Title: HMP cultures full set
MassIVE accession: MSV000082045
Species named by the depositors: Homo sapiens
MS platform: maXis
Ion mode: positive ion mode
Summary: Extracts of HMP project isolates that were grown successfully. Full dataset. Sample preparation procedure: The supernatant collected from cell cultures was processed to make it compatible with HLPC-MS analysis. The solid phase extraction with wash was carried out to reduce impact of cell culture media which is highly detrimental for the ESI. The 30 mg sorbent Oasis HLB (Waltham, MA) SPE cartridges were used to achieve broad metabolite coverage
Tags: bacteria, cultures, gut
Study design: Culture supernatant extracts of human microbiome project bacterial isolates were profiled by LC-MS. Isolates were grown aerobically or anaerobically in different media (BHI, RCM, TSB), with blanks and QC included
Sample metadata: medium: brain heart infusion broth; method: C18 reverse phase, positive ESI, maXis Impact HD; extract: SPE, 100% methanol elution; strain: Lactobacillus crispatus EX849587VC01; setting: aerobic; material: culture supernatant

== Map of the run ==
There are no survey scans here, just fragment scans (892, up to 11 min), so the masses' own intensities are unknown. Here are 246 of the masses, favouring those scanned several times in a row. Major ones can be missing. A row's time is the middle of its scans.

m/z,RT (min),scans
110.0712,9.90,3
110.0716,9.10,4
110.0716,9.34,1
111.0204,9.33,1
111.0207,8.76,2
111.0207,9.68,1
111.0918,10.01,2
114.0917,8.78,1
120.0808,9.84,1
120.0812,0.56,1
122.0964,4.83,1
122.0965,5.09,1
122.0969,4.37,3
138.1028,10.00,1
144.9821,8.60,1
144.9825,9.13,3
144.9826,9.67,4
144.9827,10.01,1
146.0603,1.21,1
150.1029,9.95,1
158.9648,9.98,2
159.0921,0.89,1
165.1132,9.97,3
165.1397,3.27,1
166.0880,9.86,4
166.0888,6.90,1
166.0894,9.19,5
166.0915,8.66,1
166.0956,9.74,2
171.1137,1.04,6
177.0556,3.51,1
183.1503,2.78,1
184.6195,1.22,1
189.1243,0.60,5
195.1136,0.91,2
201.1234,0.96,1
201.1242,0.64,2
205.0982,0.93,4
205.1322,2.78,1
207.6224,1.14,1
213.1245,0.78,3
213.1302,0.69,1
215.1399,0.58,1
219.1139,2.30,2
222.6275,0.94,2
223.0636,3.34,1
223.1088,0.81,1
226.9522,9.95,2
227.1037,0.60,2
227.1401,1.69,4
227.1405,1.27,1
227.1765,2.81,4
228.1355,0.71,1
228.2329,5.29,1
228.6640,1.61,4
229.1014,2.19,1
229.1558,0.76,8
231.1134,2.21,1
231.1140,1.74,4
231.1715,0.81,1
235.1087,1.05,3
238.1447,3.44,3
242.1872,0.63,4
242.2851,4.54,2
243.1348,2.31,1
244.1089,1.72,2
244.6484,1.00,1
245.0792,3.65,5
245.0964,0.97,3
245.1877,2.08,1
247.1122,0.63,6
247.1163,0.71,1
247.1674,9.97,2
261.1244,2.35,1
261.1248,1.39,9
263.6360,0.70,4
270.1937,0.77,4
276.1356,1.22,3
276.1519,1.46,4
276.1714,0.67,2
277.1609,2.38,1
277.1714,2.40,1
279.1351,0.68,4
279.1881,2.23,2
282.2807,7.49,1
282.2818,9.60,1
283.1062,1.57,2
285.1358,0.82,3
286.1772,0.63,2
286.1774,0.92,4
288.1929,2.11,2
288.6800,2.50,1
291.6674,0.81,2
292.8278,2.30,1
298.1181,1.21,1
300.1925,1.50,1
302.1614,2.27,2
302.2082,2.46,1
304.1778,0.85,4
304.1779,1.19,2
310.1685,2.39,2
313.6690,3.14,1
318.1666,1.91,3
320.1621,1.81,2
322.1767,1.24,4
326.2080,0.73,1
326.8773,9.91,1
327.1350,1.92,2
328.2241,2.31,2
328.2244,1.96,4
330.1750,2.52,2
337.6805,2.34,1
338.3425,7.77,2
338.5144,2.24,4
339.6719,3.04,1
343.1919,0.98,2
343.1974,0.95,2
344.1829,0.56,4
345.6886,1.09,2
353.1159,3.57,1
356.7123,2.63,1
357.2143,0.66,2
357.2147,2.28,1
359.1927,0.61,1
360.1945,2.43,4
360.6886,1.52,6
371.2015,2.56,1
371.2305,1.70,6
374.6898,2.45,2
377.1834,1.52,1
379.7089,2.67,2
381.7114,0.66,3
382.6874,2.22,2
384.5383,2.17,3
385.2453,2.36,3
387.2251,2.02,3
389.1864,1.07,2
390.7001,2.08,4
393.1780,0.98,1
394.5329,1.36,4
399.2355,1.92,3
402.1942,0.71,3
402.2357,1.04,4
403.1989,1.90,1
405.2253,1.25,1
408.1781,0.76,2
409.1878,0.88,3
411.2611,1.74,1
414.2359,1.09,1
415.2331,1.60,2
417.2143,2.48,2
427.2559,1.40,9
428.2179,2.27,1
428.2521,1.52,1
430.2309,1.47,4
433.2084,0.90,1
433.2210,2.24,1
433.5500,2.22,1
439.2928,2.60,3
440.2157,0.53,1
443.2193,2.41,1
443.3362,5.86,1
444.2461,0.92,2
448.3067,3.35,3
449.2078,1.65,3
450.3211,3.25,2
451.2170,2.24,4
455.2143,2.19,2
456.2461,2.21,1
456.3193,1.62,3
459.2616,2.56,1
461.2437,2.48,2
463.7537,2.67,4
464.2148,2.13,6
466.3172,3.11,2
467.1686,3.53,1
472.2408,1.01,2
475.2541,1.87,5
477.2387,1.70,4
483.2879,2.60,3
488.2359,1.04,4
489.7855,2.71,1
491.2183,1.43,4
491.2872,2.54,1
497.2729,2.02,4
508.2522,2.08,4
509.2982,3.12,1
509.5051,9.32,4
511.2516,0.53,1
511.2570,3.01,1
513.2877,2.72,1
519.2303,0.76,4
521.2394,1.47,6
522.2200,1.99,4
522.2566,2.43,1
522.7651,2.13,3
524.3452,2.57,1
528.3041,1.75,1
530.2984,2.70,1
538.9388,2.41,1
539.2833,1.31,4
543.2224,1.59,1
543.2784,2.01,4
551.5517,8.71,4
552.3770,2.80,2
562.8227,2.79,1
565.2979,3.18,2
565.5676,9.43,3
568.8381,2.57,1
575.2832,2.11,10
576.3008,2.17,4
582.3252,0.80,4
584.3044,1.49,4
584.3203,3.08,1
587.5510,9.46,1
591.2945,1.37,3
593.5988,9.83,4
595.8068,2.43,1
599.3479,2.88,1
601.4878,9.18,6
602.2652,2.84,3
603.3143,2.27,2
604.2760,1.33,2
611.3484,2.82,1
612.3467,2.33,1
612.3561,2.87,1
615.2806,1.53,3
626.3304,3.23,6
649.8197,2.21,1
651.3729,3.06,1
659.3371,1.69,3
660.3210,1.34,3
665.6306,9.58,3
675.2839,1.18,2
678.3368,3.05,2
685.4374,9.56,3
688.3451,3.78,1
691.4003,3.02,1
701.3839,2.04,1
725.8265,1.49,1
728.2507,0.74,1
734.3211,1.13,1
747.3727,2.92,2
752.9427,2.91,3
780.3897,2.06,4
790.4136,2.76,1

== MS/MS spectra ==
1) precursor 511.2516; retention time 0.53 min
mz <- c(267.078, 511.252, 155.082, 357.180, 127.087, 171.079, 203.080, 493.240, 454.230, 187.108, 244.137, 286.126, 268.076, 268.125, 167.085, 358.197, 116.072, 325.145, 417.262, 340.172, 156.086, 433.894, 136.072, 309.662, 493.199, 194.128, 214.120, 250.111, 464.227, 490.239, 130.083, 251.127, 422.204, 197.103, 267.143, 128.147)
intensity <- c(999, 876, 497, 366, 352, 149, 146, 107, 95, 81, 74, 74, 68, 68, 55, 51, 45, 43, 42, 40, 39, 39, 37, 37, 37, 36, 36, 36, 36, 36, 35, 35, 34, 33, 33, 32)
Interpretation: Likely CC(NC(=O)C1CCCN1C(=O)CNC(=O)C1CC(O)CN1C(=O)C1CCCN1C(=O)CN)C(=O)O or a close isomer (C22H34N6O8, [M+H]+). Estimated probability 0.70. Likely class: Polypeptides.
Fragment ions:
  m/z 511.252 precursor
  m/z 493.240 C22H33N6O7+ (loss of H2O)
  m/z 454.230 C20H32N5O7+ (loss of C2H3NO)
  m/z 286.126 C8H20N3O8+
  m/z 268.125 C7H18N5O6+
  m/z 268.076 C19H10NO+
  m/z 267.078 C15H11N2O3+
  m/z 187.108 C8H15N2O3+
  m/z 171.079 C10H9N3+•
  m/z 167.085 C13H11+
  m/z 155.082 C7H11N2O2+
  m/z 127.087 C6H11N2O+

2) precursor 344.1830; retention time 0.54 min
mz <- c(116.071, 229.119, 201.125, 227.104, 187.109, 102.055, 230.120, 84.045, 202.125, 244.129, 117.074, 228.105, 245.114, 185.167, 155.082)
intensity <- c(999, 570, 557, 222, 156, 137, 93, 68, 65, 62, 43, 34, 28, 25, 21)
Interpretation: [M+H]+ of C15H25N3O6; a weak lead is Val-Glu-Pro, CC(C)C(N)C(=O)NC(CCC(=O)O)C(=O)N1CCCC1C(=O)O or something close to it. Estimated probability 0.65. Likely class: Carboxylic acids and derivatives.
Fragment ions:
  m/z 244.129 C10H18N3O4+
  m/z 229.119 C10H17N2O4+
  m/z 227.104 C10H15N2O4+
  m/z 201.125 C9H17N2O3+
  m/z 187.109 C8H15N2O3+
  m/z 116.071 C5H10NO2+
  m/z 102.055 C4H8NO2+
  m/z 84.045 C4H6NO+

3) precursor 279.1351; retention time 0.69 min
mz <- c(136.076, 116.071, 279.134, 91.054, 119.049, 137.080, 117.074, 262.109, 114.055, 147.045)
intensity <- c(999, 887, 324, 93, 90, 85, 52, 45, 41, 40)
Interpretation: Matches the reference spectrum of tyrosyl-proline. Formula C14H18N2O4, ion [M+H]+, structure NC(Cc1ccc(O)cc1)C(=O)N1CCCC1C(=O)O. Belongs to Organic acids and derivatives > Carboxylic acids and derivatives.
Fragment ions:
  m/z 279.134 precursor
  m/z 262.109 C14H16NO4+ (loss of NH3)
  m/z 147.045 C9H7O2+
  m/z 136.076 C8H10NO+ tyrosine immonium
  m/z 119.049 C8H7O+
  m/z 116.071 C5H10NO2+ (piece *N1CCCC1C(=O)O)
  m/z 114.055 C5H8NO2+ (piece *N1CCCC1C(=O)O)
  m/z 91.054 C7H7+ benzyl/tropylium

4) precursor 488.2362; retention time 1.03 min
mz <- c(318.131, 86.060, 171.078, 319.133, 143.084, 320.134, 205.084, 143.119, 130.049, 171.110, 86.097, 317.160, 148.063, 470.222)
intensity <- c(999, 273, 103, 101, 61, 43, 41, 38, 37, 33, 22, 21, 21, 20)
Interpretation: [M+H]+ of C20H33N5O9; a weak lead is CC(C)CC(NC(=O)CN)C(=O)N1CC(O)CC1C(=O)NCC(=O)NC(CCC(=O)O)C(=O)O or something close to it. Estimated probability 0.51.
Structure candidates for C20H33N5O9 [M+H]+, most likely first:
  CC(C)CC(NC(=O)CN)C(=O)N1CC(O)CC1C(=O)NCC(=O)NC(CCC(=O)O)C(=O)O 0.41
  CCC(C)C(NC(=O)CN)C(=O)N1CC(O)CC1C(=O)NCC(=O)NC(CCC(=O)O)C(=O)O (in silico) 0.04
  none of these 0.55
Fragment ions:
  m/z 318.131 C12H20N3O7+
  m/z 205.084 C7H13N2O5+
  m/z 171.078 C7H11N2O3+
  m/z 86.060 C4H8NO+

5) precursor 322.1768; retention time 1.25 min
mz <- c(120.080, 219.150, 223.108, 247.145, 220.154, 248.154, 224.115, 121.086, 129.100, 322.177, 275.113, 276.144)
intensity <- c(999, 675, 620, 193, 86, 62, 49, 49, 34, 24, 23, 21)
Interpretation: Likely Val-Phe-Gly, CC(C)C(N)C(=O)NC(Cc1ccccc1)C(=O)NCC(=O)O or a close isomer (C16H23N3O4, [M+H]+). Estimated probability 0.78. Likely class: Polypeptides.
Fragment ions:
  m/z 322.177 precursor
  m/z 247.145 C14H19N2O2+ (loss of C2H5NO2)
  m/z 223.108 C11H15N2O3+ (loss of C5H9NO)
  m/z 219.150 C13H19N2O+
  m/z 120.080 C8H10N+

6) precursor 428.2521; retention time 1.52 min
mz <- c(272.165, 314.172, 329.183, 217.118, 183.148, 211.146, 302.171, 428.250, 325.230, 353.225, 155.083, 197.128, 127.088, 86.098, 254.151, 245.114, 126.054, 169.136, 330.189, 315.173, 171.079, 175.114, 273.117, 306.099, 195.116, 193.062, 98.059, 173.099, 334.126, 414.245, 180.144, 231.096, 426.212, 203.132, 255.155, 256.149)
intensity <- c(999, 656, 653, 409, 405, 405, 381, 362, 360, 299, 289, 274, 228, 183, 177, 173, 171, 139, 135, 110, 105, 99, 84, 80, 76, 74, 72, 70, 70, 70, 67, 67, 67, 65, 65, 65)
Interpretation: [M+H]+ of C19H33N5O6; a weak lead is CC(C)C(N)C(=O)N1CCCC1C(=O)NCC(=O)NC(C(=O)NCC(=O)O)C(C)C or something close to it. Estimated probability 0.68. Likely class: Polypeptides. This scan alone may not settle the call.
Fragment ions:
  m/z 428.250 precursor
  m/z 330.189 C14H26N4O5+•
  m/z 329.183 C14H25N4O5+ (loss of C5H9NO)
  m/z 314.172 C14H24N3O5+
  m/z 302.171 C13H24N3O5+
  m/z 272.165 C17H22NO2+
  m/z 256.149 C8H22N3O6+
  m/z 254.151 C12H20N3O3+
  m/z 245.114 C10H17N2O5+
  m/z 211.146 C11H19N2O2+
  m/z 197.128 C8H15N5O+•
  m/z 195.116 C15H15+
  m/z 193.062 C9H9N2O3+
  m/z 171.079 C10H9N3+•
  m/z 155.083 C7H11N2O2+
  m/z 127.088 C6H11N2O+
  m/z 126.054 C4H6N4O+•

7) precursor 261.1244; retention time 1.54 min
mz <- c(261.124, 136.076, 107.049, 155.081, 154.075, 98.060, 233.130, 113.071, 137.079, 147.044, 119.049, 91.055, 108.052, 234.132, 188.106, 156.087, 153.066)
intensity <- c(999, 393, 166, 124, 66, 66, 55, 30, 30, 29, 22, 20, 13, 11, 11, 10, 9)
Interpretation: Level 3: C14H16N2O3 | [M+H]+ | cyclo(tyrosyl-prolyl) or isomer | O=C1C(Cc2ccc(O)cc2)N=C(O)C2CCCN12. Compound class: Carboxylic acids and derivatives.
Fragment ions:
  m/z 261.124 precursor
  m/z 233.130 C13H17N2O2+ (loss of CO)
  m/z 188.106 C12H14NO+ (loss of C2H3NO2)
  m/z 155.081 C7H11N2O2+
  m/z 154.075 C7H10N2O2+•
  m/z 153.066 C7H9N2O2+
  m/z 147.044 C9H7O2+
  m/z 136.076 C8H10NO+
  m/z 119.049 C8H7O+
  m/z 113.071 C5H9N2O+
  m/z 107.049 C7H7O+
  m/z 98.060 C5H8NO+
  m/z 91.055 C7H7+

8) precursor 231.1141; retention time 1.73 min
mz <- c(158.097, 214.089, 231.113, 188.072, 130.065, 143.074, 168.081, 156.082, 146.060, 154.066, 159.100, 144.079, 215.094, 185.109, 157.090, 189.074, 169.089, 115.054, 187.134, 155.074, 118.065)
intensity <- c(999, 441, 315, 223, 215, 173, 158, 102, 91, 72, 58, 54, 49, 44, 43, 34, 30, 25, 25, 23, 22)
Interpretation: Level 2: Tetrahydroharman-3-carboxylic acid | C13H14N2O2 | [M+H]+ | CC1NC(C(=O)O)Cc2c1[nH]c1ccccc21. Class: Harmala alkaloids.
Fragment ions:
  m/z 231.113 precursor
  m/z 214.089 C13H12NO2+ (loss of NH3)
  m/z 188.072 C11H10NO2+ (loss of C2H5N)
  m/z 185.109 C12H13N2+ (loss of CH2O2)
  m/z 168.081 C12H10N+ (loss of CH5NO2)
  m/z 158.097 C11H12N+ (loss of C2H3NO2)
  m/z 156.082 C11H10N+ (loss of C2H5NO2)
  m/z 154.066 C11H8N+ (loss of C2H7NO2)
  m/z 146.060 C9H8NO+ (loss of C4H7NO)
  m/z 143.074 C10H9N+•
  m/z 130.065 C9H8N+ indolylmethyl (quinolinium)
  m/z 118.065 C8H8N+
  m/z 115.054 C9H7+

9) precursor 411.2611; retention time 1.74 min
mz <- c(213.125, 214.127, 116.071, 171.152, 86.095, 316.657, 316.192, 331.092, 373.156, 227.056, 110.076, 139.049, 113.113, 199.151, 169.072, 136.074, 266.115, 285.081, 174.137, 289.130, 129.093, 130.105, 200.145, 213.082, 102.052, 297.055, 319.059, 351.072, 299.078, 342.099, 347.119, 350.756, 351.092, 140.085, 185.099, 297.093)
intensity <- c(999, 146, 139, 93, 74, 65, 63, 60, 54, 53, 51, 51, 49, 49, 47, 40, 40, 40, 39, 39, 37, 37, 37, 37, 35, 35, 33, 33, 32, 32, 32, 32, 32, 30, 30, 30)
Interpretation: [M+H]+ of C20H34N4O5; a weak lead is CC(C)C(N)C(=O)NC(C(=O)N1CCCC1C(=O)N1CCCC1C(=O)O)C(C)C or something close to it. This scan alone may not settle the call. Estimated probability 0.62.
Fragment ions:
  m/z 316.192 C19H26NO3+
  m/z 266.115 C12H16N3O4+
  m/z 213.125 C10H17N2O3+
  m/z 169.072 C6H9N4O2+
  m/z 116.071 C5H10NO2+

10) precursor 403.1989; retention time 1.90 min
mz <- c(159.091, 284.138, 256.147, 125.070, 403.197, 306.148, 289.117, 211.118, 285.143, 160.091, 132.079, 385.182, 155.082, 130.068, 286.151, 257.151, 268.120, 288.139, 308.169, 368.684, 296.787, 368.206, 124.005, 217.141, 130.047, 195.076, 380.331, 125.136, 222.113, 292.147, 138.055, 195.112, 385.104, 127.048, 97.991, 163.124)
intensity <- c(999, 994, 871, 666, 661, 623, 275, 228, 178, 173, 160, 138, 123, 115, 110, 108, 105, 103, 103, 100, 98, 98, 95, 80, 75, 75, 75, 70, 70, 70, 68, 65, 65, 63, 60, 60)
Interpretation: [M+H]+ of C20H26N4O5; a weak lead is CC(O)C(NC(=O)C(Cc1c[nH]c2ccccc12)NC(=O)C1CCCN1)C(=O)O or something close to it. Estimated probability 0.63. Likely class: Carboxylic acids and derivatives.
Fragment ions:
  m/z 403.197 precursor
  m/z 292.147 C18H18N3O+
  m/z 289.117 C15H17N2O4+
  m/z 288.139 C18H16N4+•
  m/z 268.120 C13H18NO5+
  m/z 222.113 C12H16NO3+
  m/z 211.118 C9H15N4O2+
  m/z 195.112 C10H15N2O2+
  m/z 195.076 C9H11N2O3+
  m/z 163.124 C10H15N2+
  m/z 159.091 C10H11N2+
  m/z 155.082 C7H11N2O2+
  m/z 138.055 C7H8NO2+

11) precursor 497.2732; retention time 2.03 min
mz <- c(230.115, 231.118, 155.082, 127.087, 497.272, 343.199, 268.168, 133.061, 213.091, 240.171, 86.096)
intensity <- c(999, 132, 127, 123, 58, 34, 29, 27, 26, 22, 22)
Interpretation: [M+H]+ of C22H36N6O7; a weak lead is CCC(C)C(NC(=O)C1CCCN1C(=O)CN)C(=O)N1CCCC1C(=O)NC(CC(N)=O)C(=O)O or something close to it. Estimated probability 0.52. Likely class: Polypeptides.
Fragment ions:
  m/z 497.272 precursor
  m/z 230.115 C9H16N3O4+
  m/z 155.082 C7H11N2O2+
  m/z 127.087 C6H11N2O+

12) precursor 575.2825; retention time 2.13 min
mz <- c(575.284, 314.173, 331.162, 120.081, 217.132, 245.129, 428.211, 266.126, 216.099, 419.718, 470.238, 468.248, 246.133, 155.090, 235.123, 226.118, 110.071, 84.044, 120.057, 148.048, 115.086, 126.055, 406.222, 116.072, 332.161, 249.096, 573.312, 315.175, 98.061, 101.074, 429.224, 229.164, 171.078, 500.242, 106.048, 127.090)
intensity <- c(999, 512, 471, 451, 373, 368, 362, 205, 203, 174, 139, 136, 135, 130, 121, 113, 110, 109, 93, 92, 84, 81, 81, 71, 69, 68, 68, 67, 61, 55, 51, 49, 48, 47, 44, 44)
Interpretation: Likely NC(=O)CCC(NC(=O)C1CCCN1C(=O)C1CCCN1C(=O)C(N)Cc1ccccc1)C(=O)NC(CO)C(=O)O or a close isomer (C27H38N6O8, [M+H]+). Estimated probability 0.72. Likely class: Polypeptides.
Fragment ions:
  m/z 575.284 precursor
  m/z 500.242 C26H34N3O7+ (loss of CH5N3O)
  m/z 332.161 C17H22N3O4+
  m/z 331.162 C13H23N4O6+
  m/z 314.173 C14H24N3O5+
  m/z 249.096 C6H13N6O5+
  m/z 245.129 C14H17N2O2+
  m/z 235.123 C16H15N2+
  m/z 226.118 C10H16N3O3+
  m/z 216.099 C8H14N3O4+
  m/z 171.078 C7H11N2O3+
  m/z 126.055 C6H8NO2+
  m/z 120.081 C8H10N+
  m/z 120.057 C6H6N3+
  m/z 116.072 C5H10NO2+
  m/z 115.086 C5H11N2O+
  m/z 110.071 C5H8N3+
  m/z 98.061 C5H8NO+
  m/z 84.044 C4H6NO+

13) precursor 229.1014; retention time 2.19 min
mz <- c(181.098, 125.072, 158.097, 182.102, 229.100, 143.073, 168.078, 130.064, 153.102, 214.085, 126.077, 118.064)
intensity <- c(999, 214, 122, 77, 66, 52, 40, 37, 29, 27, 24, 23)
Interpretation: [M+H]+ of C10H16N2O2S; a weak lead is cyclo(methionylpropyl), CSCCC1NC(=O)C2CCCN2C1=O or something close to it. Estimated probability 0.64. Likely class: Carboxylic acids and derivatives.
Fragment ions:
  m/z 229.100 precursor
  m/z 181.098 C9H13N2O2+ (loss of CH4S)
  m/z 125.072 C6H9N2O+

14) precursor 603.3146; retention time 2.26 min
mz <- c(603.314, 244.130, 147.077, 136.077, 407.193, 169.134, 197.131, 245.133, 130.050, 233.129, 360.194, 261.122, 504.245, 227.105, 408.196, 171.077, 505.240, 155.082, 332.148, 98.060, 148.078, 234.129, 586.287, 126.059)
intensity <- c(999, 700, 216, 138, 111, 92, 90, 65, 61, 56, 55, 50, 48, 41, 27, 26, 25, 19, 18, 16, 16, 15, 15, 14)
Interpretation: Likely CC(C)C(N)C(=O)N1CCCC1C(=O)NC(Cc1ccc(O)cc1)C(=O)N1CCCC1C(=O)NC(CCC(N)=O)C(=O)O or a close isomer (C29H42N6O8, [M+H]+). Estimated probability 0.76. Likely class: Polypeptides.
Fragment ions:
  m/z 603.314 precursor
  m/z 504.245 C24H34N5O7+ (loss of C5H9NO)
  m/z 360.194 C19H26N3O4+
  m/z 244.130 C10H18N3O4+
  m/z 233.129 C13H17N2O2+
  m/z 227.105 C11H11N6+
  m/z 169.134 C9H17N2O+
  m/z 147.077 C5H11N2O3+
  m/z 136.077 C8H10NO+
  m/z 130.050 C5H8NO3+

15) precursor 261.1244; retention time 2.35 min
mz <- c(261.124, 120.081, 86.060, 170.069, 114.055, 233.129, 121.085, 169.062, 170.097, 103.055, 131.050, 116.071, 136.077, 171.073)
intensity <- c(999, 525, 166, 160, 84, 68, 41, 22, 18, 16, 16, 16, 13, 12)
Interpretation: Level 3: C14H16N2O3 | [M+H]+ | cyclo(Phe-4-Hyp) or isomer | O=C1NC(Cc2ccccc2)C(=O)N2CC(O)CC12. (Carboxylic acids and derivatives).
Fragment ions:
  m/z 261.124 precursor
  m/z 233.129 C13H17N2O2+ (loss of CO)
  m/z 170.069 C7H10N2O3+•
  m/z 131.050 C9H7O+
  m/z 120.081 C8H10N+
  m/z 114.055 C5H8NO2+
  m/z 103.055 C8H7+

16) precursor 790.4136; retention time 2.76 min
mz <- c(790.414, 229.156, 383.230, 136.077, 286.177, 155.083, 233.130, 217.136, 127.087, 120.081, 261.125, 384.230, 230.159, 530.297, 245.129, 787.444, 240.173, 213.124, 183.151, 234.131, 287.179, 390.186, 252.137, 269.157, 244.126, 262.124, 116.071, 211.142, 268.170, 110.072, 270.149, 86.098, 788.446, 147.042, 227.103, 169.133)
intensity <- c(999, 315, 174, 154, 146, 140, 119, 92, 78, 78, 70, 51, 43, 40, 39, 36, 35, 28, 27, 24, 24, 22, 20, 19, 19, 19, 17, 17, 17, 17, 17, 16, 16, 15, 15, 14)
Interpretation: Likely CCC(C)C(NC(=O)C1CCCN1C(=O)CNC(=O)C1CCCN1C(=O)C(Cc1ccccc1)NC(=O)C1CCCN1C(=O)C(N)Cc1ccc(O)cc1)C(=O)O or a close isomer (C41H55N7O9, [M+H]+). Estimated probability 0.74.
Fragment ions:
  m/z 790.414 precursor
  m/z 384.230 C22H30N3O3+
  m/z 269.157 C7H21N6O5+
  m/z 268.170 C18H22NO+
  m/z 262.124 C18H16NO+
  m/z 261.125 C14H17N2O3+
  m/z 245.129 C14H17N2O2+
  m/z 244.126 C5H18N5O6+
  m/z 233.130 C13H17N2O2+
  m/z 229.156 C11H21N2O3+
  m/z 227.103 C10H15N2O4+
  m/z 217.136 C13H17N2O+
  m/z 213.124 C10H17N2O3+
  m/z 211.142 C6H19N4O4+
  m/z 183.151 C10H19N2O+
  m/z 155.083 C7H11N2O2+
  m/z 136.077 C8H10NO+
  m/z 127.087 C6H11N2O+
  m/z 120.081 C8H10N+
  m/z 116.071 C5H10NO2+
  m/z 110.072 C5H8N3+
  m/z 86.098 C5H12N+

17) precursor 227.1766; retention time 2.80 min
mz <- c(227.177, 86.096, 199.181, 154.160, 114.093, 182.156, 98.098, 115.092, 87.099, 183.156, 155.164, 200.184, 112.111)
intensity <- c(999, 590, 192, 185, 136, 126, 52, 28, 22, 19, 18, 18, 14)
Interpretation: [M+H]+ of C12H22N2O2; a weak lead is Cyclo(L-leucyl-leucyl), CC(C)CC1NC(=O)C(CC(C)C)NC1=O or something close to it. Estimated probability 0.51. Likely class: Carboxylic acids and derivatives.
Fragment ions:
  m/z 227.177 precursor
  m/z 199.181 C11H23N2O+ (loss of CO)
  m/z 154.160 C10H20N+ (loss of C2H3NO2)
  m/z 114.093 C6H12NO+
  m/z 98.098 C6H12N+
  m/z 86.096 C5H12N+

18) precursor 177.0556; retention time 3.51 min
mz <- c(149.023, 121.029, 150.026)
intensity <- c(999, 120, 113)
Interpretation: [M+H-H2O]+ of C10H10O4; best candidate, uncertain: Monoethyl phthalate, CCOC(=O)c1ccccc1C(=O)O. Estimated probability 0.62.
Structure candidates for C10H10O4 [M+H-H2O]+, most likely first:
  Monoethyl phthalate, CCOC(=O)c1ccccc1C(=O)O 0.62
  none of these 0.38
Fragment ions:
  m/z 149.023 C8H5O3+ (loss of C2H4)
  m/z 121.029 C7H5O2+ (loss of C3H4O)

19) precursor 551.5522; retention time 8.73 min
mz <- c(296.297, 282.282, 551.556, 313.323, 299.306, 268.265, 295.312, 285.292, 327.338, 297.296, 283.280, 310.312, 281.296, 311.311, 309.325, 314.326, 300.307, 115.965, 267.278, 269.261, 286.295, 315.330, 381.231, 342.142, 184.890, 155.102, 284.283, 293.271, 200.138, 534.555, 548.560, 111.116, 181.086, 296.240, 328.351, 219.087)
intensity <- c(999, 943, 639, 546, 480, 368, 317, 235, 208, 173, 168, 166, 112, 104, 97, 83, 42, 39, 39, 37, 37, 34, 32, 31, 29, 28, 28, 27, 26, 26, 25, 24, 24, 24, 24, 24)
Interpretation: [M+H]+ of C35H70N2O2; a weak lead is N-[2-(hexadecanoylamino)ethyl]heptadecanamide, CCCCCCCCCCCCCCCCC(=O)NCCNC(=O)CCCCCCCCCCCCCCC or something close to it. Estimated probability 0.55.
Fragment ions:
  m/z 551.556 precursor
  m/z 327.338 C20H43N2O+
  m/z 313.323 C19H41N2O+
  m/z 310.312 C20H40NO+
  m/z 299.306 C18H39N2O+
  m/z 296.297 C19H38NO+
  m/z 295.312 C19H39N2+
  m/z 285.292 C17H37N2O+
  m/z 282.282 C18H36NO+
  m/z 281.296 C18H37N2+
  m/z 268.265 C17H34NO+

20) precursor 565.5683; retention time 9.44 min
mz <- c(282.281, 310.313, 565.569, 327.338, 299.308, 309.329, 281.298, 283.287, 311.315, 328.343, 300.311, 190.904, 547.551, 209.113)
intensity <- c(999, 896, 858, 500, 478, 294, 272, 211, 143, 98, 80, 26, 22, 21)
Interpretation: Likely N-[2-(hexadecanoylamino)ethyl]octadecanamide, CCCCCCCCCCCCCCCCCC(=O)NCCNC(=O)CCCCCCCCCCCCCCC or a close isomer (C36H72N2O2, [M+H]+). Estimated probability 0.73. Likely class: Fatty Acyls.
Fragment ions:
  m/z 565.569 precursor
  m/z 327.338 C20H43N2O+
  m/z 310.313 C20H40NO+
  m/z 309.329 C20H41N2+
  m/z 299.308 C18H39N2O+
  m/z 282.281 C18H36NO+
  m/z 281.298 C18H37N2+

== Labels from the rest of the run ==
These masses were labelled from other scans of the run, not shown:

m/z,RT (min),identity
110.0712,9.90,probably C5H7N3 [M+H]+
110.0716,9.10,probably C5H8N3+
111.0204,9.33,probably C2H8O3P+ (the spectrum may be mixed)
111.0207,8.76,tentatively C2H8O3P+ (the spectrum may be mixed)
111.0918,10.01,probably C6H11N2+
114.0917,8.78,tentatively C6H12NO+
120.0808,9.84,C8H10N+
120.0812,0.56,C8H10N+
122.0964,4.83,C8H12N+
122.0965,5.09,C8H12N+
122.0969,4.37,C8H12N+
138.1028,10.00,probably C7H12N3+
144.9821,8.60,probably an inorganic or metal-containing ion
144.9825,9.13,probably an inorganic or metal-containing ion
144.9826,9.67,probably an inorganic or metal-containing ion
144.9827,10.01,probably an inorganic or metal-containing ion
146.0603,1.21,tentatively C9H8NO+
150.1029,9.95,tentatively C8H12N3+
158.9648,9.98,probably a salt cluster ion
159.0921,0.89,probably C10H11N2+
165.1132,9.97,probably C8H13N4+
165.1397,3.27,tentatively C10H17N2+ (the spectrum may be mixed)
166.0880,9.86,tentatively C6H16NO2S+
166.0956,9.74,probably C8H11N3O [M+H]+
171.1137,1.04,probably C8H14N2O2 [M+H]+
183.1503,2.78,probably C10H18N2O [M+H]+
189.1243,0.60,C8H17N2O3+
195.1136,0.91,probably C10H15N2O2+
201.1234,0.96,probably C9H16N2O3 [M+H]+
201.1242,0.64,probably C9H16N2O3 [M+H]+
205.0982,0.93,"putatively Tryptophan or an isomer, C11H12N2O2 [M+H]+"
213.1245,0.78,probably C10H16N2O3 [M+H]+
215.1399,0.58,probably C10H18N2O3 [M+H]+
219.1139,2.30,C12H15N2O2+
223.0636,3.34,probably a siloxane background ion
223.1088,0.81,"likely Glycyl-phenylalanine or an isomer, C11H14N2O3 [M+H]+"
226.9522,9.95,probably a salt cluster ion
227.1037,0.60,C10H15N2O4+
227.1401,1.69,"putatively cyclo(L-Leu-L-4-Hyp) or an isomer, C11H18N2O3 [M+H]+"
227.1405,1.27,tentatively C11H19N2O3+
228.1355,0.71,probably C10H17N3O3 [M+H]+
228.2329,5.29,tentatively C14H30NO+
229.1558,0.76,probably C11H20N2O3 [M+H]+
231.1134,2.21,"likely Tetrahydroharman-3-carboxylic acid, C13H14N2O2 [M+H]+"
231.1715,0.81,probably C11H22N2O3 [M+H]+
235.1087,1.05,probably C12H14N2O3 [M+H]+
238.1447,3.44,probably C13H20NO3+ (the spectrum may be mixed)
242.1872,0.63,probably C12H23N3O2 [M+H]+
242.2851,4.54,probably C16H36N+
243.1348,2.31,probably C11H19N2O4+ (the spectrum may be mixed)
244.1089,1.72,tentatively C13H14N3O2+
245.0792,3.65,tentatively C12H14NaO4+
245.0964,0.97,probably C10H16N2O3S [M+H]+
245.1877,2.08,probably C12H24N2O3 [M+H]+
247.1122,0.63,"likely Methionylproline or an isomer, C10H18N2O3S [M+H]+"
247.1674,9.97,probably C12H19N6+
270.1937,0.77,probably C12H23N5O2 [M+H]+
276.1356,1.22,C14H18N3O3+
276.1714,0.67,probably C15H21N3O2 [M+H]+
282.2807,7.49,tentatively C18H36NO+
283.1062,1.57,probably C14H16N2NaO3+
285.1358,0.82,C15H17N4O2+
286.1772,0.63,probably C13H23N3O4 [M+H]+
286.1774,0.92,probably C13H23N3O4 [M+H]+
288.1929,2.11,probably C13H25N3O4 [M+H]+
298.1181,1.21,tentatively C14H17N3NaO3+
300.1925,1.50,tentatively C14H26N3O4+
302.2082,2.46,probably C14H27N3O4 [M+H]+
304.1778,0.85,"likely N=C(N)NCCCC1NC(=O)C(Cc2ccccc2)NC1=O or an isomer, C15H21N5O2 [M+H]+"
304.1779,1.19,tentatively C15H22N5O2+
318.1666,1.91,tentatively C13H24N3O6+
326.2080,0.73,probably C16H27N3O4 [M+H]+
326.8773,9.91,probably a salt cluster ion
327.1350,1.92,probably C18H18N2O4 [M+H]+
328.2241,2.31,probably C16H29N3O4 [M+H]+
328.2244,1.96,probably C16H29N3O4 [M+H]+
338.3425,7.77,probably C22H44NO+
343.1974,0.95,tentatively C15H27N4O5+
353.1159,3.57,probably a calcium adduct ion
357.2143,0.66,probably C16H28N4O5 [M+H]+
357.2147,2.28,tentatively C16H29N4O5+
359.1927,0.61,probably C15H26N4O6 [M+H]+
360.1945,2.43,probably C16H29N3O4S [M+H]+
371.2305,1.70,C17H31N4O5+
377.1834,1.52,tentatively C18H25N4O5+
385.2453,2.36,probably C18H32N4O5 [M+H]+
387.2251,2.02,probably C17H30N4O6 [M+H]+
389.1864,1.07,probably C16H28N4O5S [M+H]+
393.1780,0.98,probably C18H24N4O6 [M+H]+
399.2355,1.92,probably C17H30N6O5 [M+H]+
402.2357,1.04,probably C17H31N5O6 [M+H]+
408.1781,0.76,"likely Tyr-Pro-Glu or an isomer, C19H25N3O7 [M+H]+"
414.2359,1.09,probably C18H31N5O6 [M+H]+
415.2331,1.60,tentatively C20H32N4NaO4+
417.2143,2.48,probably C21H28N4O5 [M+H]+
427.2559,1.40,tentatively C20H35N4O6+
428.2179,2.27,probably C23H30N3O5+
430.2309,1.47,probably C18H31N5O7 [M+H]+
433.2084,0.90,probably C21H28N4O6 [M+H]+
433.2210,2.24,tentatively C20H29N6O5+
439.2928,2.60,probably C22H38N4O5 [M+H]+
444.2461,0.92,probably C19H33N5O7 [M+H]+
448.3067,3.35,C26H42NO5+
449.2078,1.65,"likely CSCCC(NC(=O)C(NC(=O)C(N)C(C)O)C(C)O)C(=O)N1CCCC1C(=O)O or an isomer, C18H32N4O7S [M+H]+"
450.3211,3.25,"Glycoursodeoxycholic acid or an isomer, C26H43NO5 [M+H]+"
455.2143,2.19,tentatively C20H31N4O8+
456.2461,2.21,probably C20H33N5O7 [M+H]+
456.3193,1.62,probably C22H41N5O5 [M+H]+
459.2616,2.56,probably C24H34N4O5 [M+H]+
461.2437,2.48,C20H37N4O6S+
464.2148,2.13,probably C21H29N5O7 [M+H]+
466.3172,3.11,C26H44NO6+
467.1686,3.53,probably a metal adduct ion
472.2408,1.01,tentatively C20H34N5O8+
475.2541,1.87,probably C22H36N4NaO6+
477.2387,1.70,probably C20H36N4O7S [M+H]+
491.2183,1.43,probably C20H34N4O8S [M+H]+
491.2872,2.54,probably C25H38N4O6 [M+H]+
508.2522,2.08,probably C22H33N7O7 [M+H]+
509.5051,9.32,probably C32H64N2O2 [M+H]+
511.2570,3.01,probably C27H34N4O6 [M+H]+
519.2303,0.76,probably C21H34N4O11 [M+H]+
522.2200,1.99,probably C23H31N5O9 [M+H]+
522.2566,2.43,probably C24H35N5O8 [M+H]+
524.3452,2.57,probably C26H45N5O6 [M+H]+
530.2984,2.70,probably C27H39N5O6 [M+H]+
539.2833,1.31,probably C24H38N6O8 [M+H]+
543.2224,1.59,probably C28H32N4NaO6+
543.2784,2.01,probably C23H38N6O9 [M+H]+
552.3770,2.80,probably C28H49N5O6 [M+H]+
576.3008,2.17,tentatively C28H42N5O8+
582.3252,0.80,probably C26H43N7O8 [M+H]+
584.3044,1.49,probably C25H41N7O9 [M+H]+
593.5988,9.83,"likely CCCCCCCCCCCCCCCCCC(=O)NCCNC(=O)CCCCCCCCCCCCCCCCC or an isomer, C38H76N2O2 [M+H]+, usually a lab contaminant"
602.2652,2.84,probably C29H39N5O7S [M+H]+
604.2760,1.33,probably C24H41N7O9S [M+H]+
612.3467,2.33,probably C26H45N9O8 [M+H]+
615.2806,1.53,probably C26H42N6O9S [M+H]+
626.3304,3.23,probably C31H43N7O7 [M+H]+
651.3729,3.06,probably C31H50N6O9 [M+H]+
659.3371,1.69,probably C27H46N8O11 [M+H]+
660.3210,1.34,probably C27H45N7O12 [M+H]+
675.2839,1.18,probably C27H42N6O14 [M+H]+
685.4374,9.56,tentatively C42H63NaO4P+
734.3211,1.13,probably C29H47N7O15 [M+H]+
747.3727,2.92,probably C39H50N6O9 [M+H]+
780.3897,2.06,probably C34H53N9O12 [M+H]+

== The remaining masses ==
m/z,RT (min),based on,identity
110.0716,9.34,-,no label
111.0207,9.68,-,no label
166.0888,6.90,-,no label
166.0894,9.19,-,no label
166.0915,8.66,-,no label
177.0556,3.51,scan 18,"tentatively Monoethyl phthalate, C10H10O4 [M+H-H2O]+, usually a lab contaminant"
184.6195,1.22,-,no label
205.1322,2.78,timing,probably [M+Na]+ of the molecule that gives 183.1503 (C10H18N2O)
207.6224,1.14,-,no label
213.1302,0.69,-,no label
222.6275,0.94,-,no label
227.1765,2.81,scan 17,"tentatively Cyclo(L-leucyl-leucyl) or an isomer, C12H22N2O2 [M+H]+"
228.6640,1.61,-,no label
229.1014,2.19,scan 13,"tentatively cyclo(methionylpropyl) or an isomer, C10H16N2O2S [M+H]+"
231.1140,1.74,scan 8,"putatively Tetrahydroharman-3-carboxylic acid, C13H14N2O2 [M+H]+"
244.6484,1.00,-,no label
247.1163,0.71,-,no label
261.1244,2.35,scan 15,"tentatively cyclo(Phe-4-Hyp) or an isomer, C14H16N2O3 [M+H]+"
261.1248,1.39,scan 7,"tentatively cyclo(tyrosyl-prolyl) or an isomer, C14H16N2O3 [M+H]+"
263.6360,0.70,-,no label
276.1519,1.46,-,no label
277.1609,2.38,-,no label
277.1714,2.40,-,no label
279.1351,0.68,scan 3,"putatively tyrosyl-proline, C14H18N2O4 [M+H]+"
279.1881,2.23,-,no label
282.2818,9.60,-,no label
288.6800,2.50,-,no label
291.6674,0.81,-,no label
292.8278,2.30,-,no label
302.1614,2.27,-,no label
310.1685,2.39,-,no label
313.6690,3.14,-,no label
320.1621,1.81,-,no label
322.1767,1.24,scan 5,"likely Val-Phe-Gly or an isomer, C16H23N3O4 [M+H]+"
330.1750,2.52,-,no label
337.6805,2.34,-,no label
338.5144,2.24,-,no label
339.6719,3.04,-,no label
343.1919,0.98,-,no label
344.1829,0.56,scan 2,"tentatively Val-Glu-Pro or an isomer, C15H25N3O6 [M+H]+"
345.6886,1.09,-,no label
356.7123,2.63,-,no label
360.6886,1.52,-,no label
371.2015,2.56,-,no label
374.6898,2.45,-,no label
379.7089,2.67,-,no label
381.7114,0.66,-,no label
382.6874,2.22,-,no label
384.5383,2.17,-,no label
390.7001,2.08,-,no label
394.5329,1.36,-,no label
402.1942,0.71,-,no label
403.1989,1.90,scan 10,"tentatively CC(O)C(NC(=O)C(Cc1c[nH]c2ccccc12)NC(=O)C1CCCN1)C(=O)O or an isomer, C20H26N4O5 [M+H]+"
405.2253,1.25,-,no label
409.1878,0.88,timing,probably [2M+H]+ of the molecule that gives 205.0982 (putatively Tryptophan or an isomer)
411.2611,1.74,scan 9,"tentatively CC(C)C(N)C(=O)NC(C(=O)N1CCCC1C(=O)N1CCCC1C(=O)O)C(C)C or an isomer, C20H34N4O5 [M+H]+"
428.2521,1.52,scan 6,"tentatively CC(C)C(N)C(=O)N1CCCC1C(=O)NCC(=O)NC(C(=O)NCC(=O)O)C(C)C or an isomer, C19H33N5O6 [M+H]+"
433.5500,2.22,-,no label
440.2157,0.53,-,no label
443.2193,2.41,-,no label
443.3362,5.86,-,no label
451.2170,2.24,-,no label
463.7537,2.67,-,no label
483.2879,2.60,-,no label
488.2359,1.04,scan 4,"tentatively CC(C)CC(NC(=O)CN)C(=O)N1CC(O)CC1C(=O)NCC(=O)NC(CCC(=O)O)C(=O)O or an isomer, C20H33N5O9 [M+H]+"
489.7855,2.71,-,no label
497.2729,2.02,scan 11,"tentatively CCC(C)C(NC(=O)C1CCCN1C(=O)CN)C(=O)N1CCCC1C(=O)NC(CC(N)=O)C(=O)O or an isomer, C22H36N6O7 [M+H]+"
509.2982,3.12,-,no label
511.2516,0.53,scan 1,"likely CC(NC(=O)C1CCCN1C(=O)CNC(=O)C1CC(O)CN1C(=O)C1CCCN1C(=O)CN)C(=O)O or an isomer, C22H34N6O8 [M+H]+"
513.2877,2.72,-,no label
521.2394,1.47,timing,probably [2M+H]+ of the molecule that gives 261.1248 (tentatively cyclo(tyrosyl-prolyl) or an isomer)
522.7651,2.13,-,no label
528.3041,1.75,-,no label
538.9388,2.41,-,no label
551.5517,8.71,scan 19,"tentatively N-[2-(hexadecanoylamino)ethyl]heptadecanamide or an isomer, C35H70N2O2 [M+H]+, usually a lab contaminant"
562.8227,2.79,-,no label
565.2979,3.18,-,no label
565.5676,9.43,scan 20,"likely N-[2-(hexadecanoylamino)ethyl]octadecanamide or an isomer, C36H72N2O2 [M+H]+, usually a lab contaminant"
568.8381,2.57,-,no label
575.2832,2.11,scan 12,"likely NC(=O)CCC(NC(=O)C1CCCN1C(=O)C1CCCN1C(=O)C(N)Cc1ccccc1)C(=O)NC(CO)C(=O)O or an isomer, C27H38N6O8 [M+H]+"
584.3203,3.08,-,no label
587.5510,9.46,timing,"probably [M+Na]+ of the molecule that gives 565.5676 (likely N-[2-(hexadecanoylamino)ethyl]octadecanamide or an isomer), usually a lab contaminant"
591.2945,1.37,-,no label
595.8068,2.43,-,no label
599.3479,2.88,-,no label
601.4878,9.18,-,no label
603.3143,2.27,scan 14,"likely CC(C)C(N)C(=O)N1CCCC1C(=O)NC(Cc1ccc(O)cc1)C(=O)N1CCCC1C(=O)NC(CCC(N)=O)C(=O)O or an isomer, C29H42N6O8 [M+H]+"
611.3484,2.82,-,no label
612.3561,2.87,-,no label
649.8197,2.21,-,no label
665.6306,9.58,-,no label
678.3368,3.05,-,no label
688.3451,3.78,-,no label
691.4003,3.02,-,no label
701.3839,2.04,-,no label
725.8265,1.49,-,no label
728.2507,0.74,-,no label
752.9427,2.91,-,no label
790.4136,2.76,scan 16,"likely CCC(C)C(NC(=O)C1CCCN1C(=O)CNC(=O)C1CCCN1C(=O)C(Cc1ccccc1)NC(=O)C1CCCN1C(=O)C(N)Cc1ccc(O)cc1)C(=O)O or an isomer, C41H55N7O9 [M+H]+"

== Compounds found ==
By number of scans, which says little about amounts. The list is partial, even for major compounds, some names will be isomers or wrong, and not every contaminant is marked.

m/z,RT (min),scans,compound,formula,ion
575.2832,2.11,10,likely NC(=O)CCC(NC(=O)C1CCCN1C(=O)C1CCCN1C(=O)C(N)Cc1ccccc1)C(=O)NC(CO)C(=O)O or an isomer,C27H38N6O8,[M+H]+
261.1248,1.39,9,tentatively cyclo(tyrosyl-prolyl) or an isomer,C14H16N2O3,[M+H]+
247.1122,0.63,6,likely Methionylproline or an isomer,C10H18N2O3S,[M+H]+
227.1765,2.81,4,tentatively Cyclo(L-leucyl-leucyl) or an isomer,C12H22N2O2,[M+H]+
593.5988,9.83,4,"likely CCCCCCCCCCCCCCCCCC(=O)NCCNC(=O)CCCCCCCCCCCCCCCCC or an isomer, usually a lab contaminant",C38H76N2O2,[M+H]+
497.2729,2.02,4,tentatively CCC(C)C(NC(=O)C1CCCN1C(=O)CN)C(=O)N1CCCC1C(=O)NC(CC(N)=O)C(=O)O or an isomer,C22H36N6O7,[M+H]+
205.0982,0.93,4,putatively Tryptophan or an isomer,C11H12N2O2,[M+H]+
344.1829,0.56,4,tentatively Val-Glu-Pro or an isomer,C15H25N3O6,[M+H]+
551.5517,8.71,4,"tentatively N-[2-(hexadecanoylamino)ethyl]heptadecanamide or an isomer, usually a lab contaminant",C35H70N2O2,[M+H]+
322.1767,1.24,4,likely Val-Phe-Gly or an isomer,C16H23N3O4,[M+H]+
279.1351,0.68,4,putatively tyrosyl-proline,C14H18N2O4,[M+H]+
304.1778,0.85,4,likely N=C(N)NCCCC1NC(=O)C(Cc2ccccc2)NC1=O or an isomer,C15H21N5O2,[M+H]+
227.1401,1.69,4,putatively cyclo(L-Leu-L-4-Hyp) or an isomer,C11H18N2O3,[M+H]+
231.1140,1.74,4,putatively Tetrahydroharman-3-carboxylic acid,C13H14N2O2,[M+H]+
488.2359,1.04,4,tentatively CC(C)CC(NC(=O)CN)C(=O)N1CC(O)CC1C(=O)NCC(=O)NC(CCC(=O)O)C(=O)O or an isomer,C20H33N5O9,[M+H]+
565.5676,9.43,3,"likely N-[2-(hexadecanoylamino)ethyl]octadecanamide or an isomer, usually a lab contaminant",C36H72N2O2,[M+H]+
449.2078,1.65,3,likely CSCCC(NC(=O)C(NC(=O)C(N)C(C)O)C(C)O)C(=O)N1CCCC1C(=O)O or an isomer,C18H32N4O7S,[M+H]+
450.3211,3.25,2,Glycoursodeoxycholic acid or an isomer,C26H43NO5,[M+H]+
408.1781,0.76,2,likely Tyr-Pro-Glu or an isomer,C19H25N3O7,[M+H]+
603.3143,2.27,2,likely CC(C)C(N)C(=O)N1CCCC1C(=O)NC(Cc1ccc(O)cc1)C(=O)N1CCCC1C(=O)NC(CCC(N)=O)C(=O)O or an isomer,C29H42N6O8,[M+H]+
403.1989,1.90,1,tentatively CC(O)C(NC(=O)C(Cc1c[nH]c2ccccc12)NC(=O)C1CCCN1)C(=O)O or an isomer,C20H26N4O5,[M+H]+
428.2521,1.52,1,tentatively CC(C)C(N)C(=O)N1CCCC1C(=O)NCC(=O)NC(C(=O)NCC(=O)O)C(C)C or an isomer,C19H33N5O6,[M+H]+
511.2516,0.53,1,likely CC(NC(=O)C1CCCN1C(=O)CNC(=O)C1CC(O)CN1C(=O)C1CCCN1C(=O)CN)C(=O)O or an isomer,C22H34N6O8,[M+H]+
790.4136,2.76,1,likely CCC(C)C(NC(=O)C1CCCN1C(=O)CNC(=O)C1CCCN1C(=O)C(Cc1ccccc1)NC(=O)C1CCCN1C(=O)C(N)Cc1ccc(O)cc1)C(=O)O or an isomer,C41H55N7O9,[M+H]+
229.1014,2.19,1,tentatively cyclo(methionylpropyl) or an isomer,C10H16N2O2S,[M+H]+
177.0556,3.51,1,"tentatively Monoethyl phthalate, usually a lab contaminant",C10H10O4,[M+H-H2O]+
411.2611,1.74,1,tentatively CC(C)C(N)C(=O)NC(C(=O)N1CCCC1C(=O)N1CCCC1C(=O)O)C(C)C or an isomer,C20H34N4O5,[M+H]+
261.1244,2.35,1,tentatively cyclo(Phe-4-Hyp) or an isomer,C14H16N2O3,[M+H]+
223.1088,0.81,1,likely Glycyl-phenylalanine or an isomer,C11H14N2O3,[M+H]+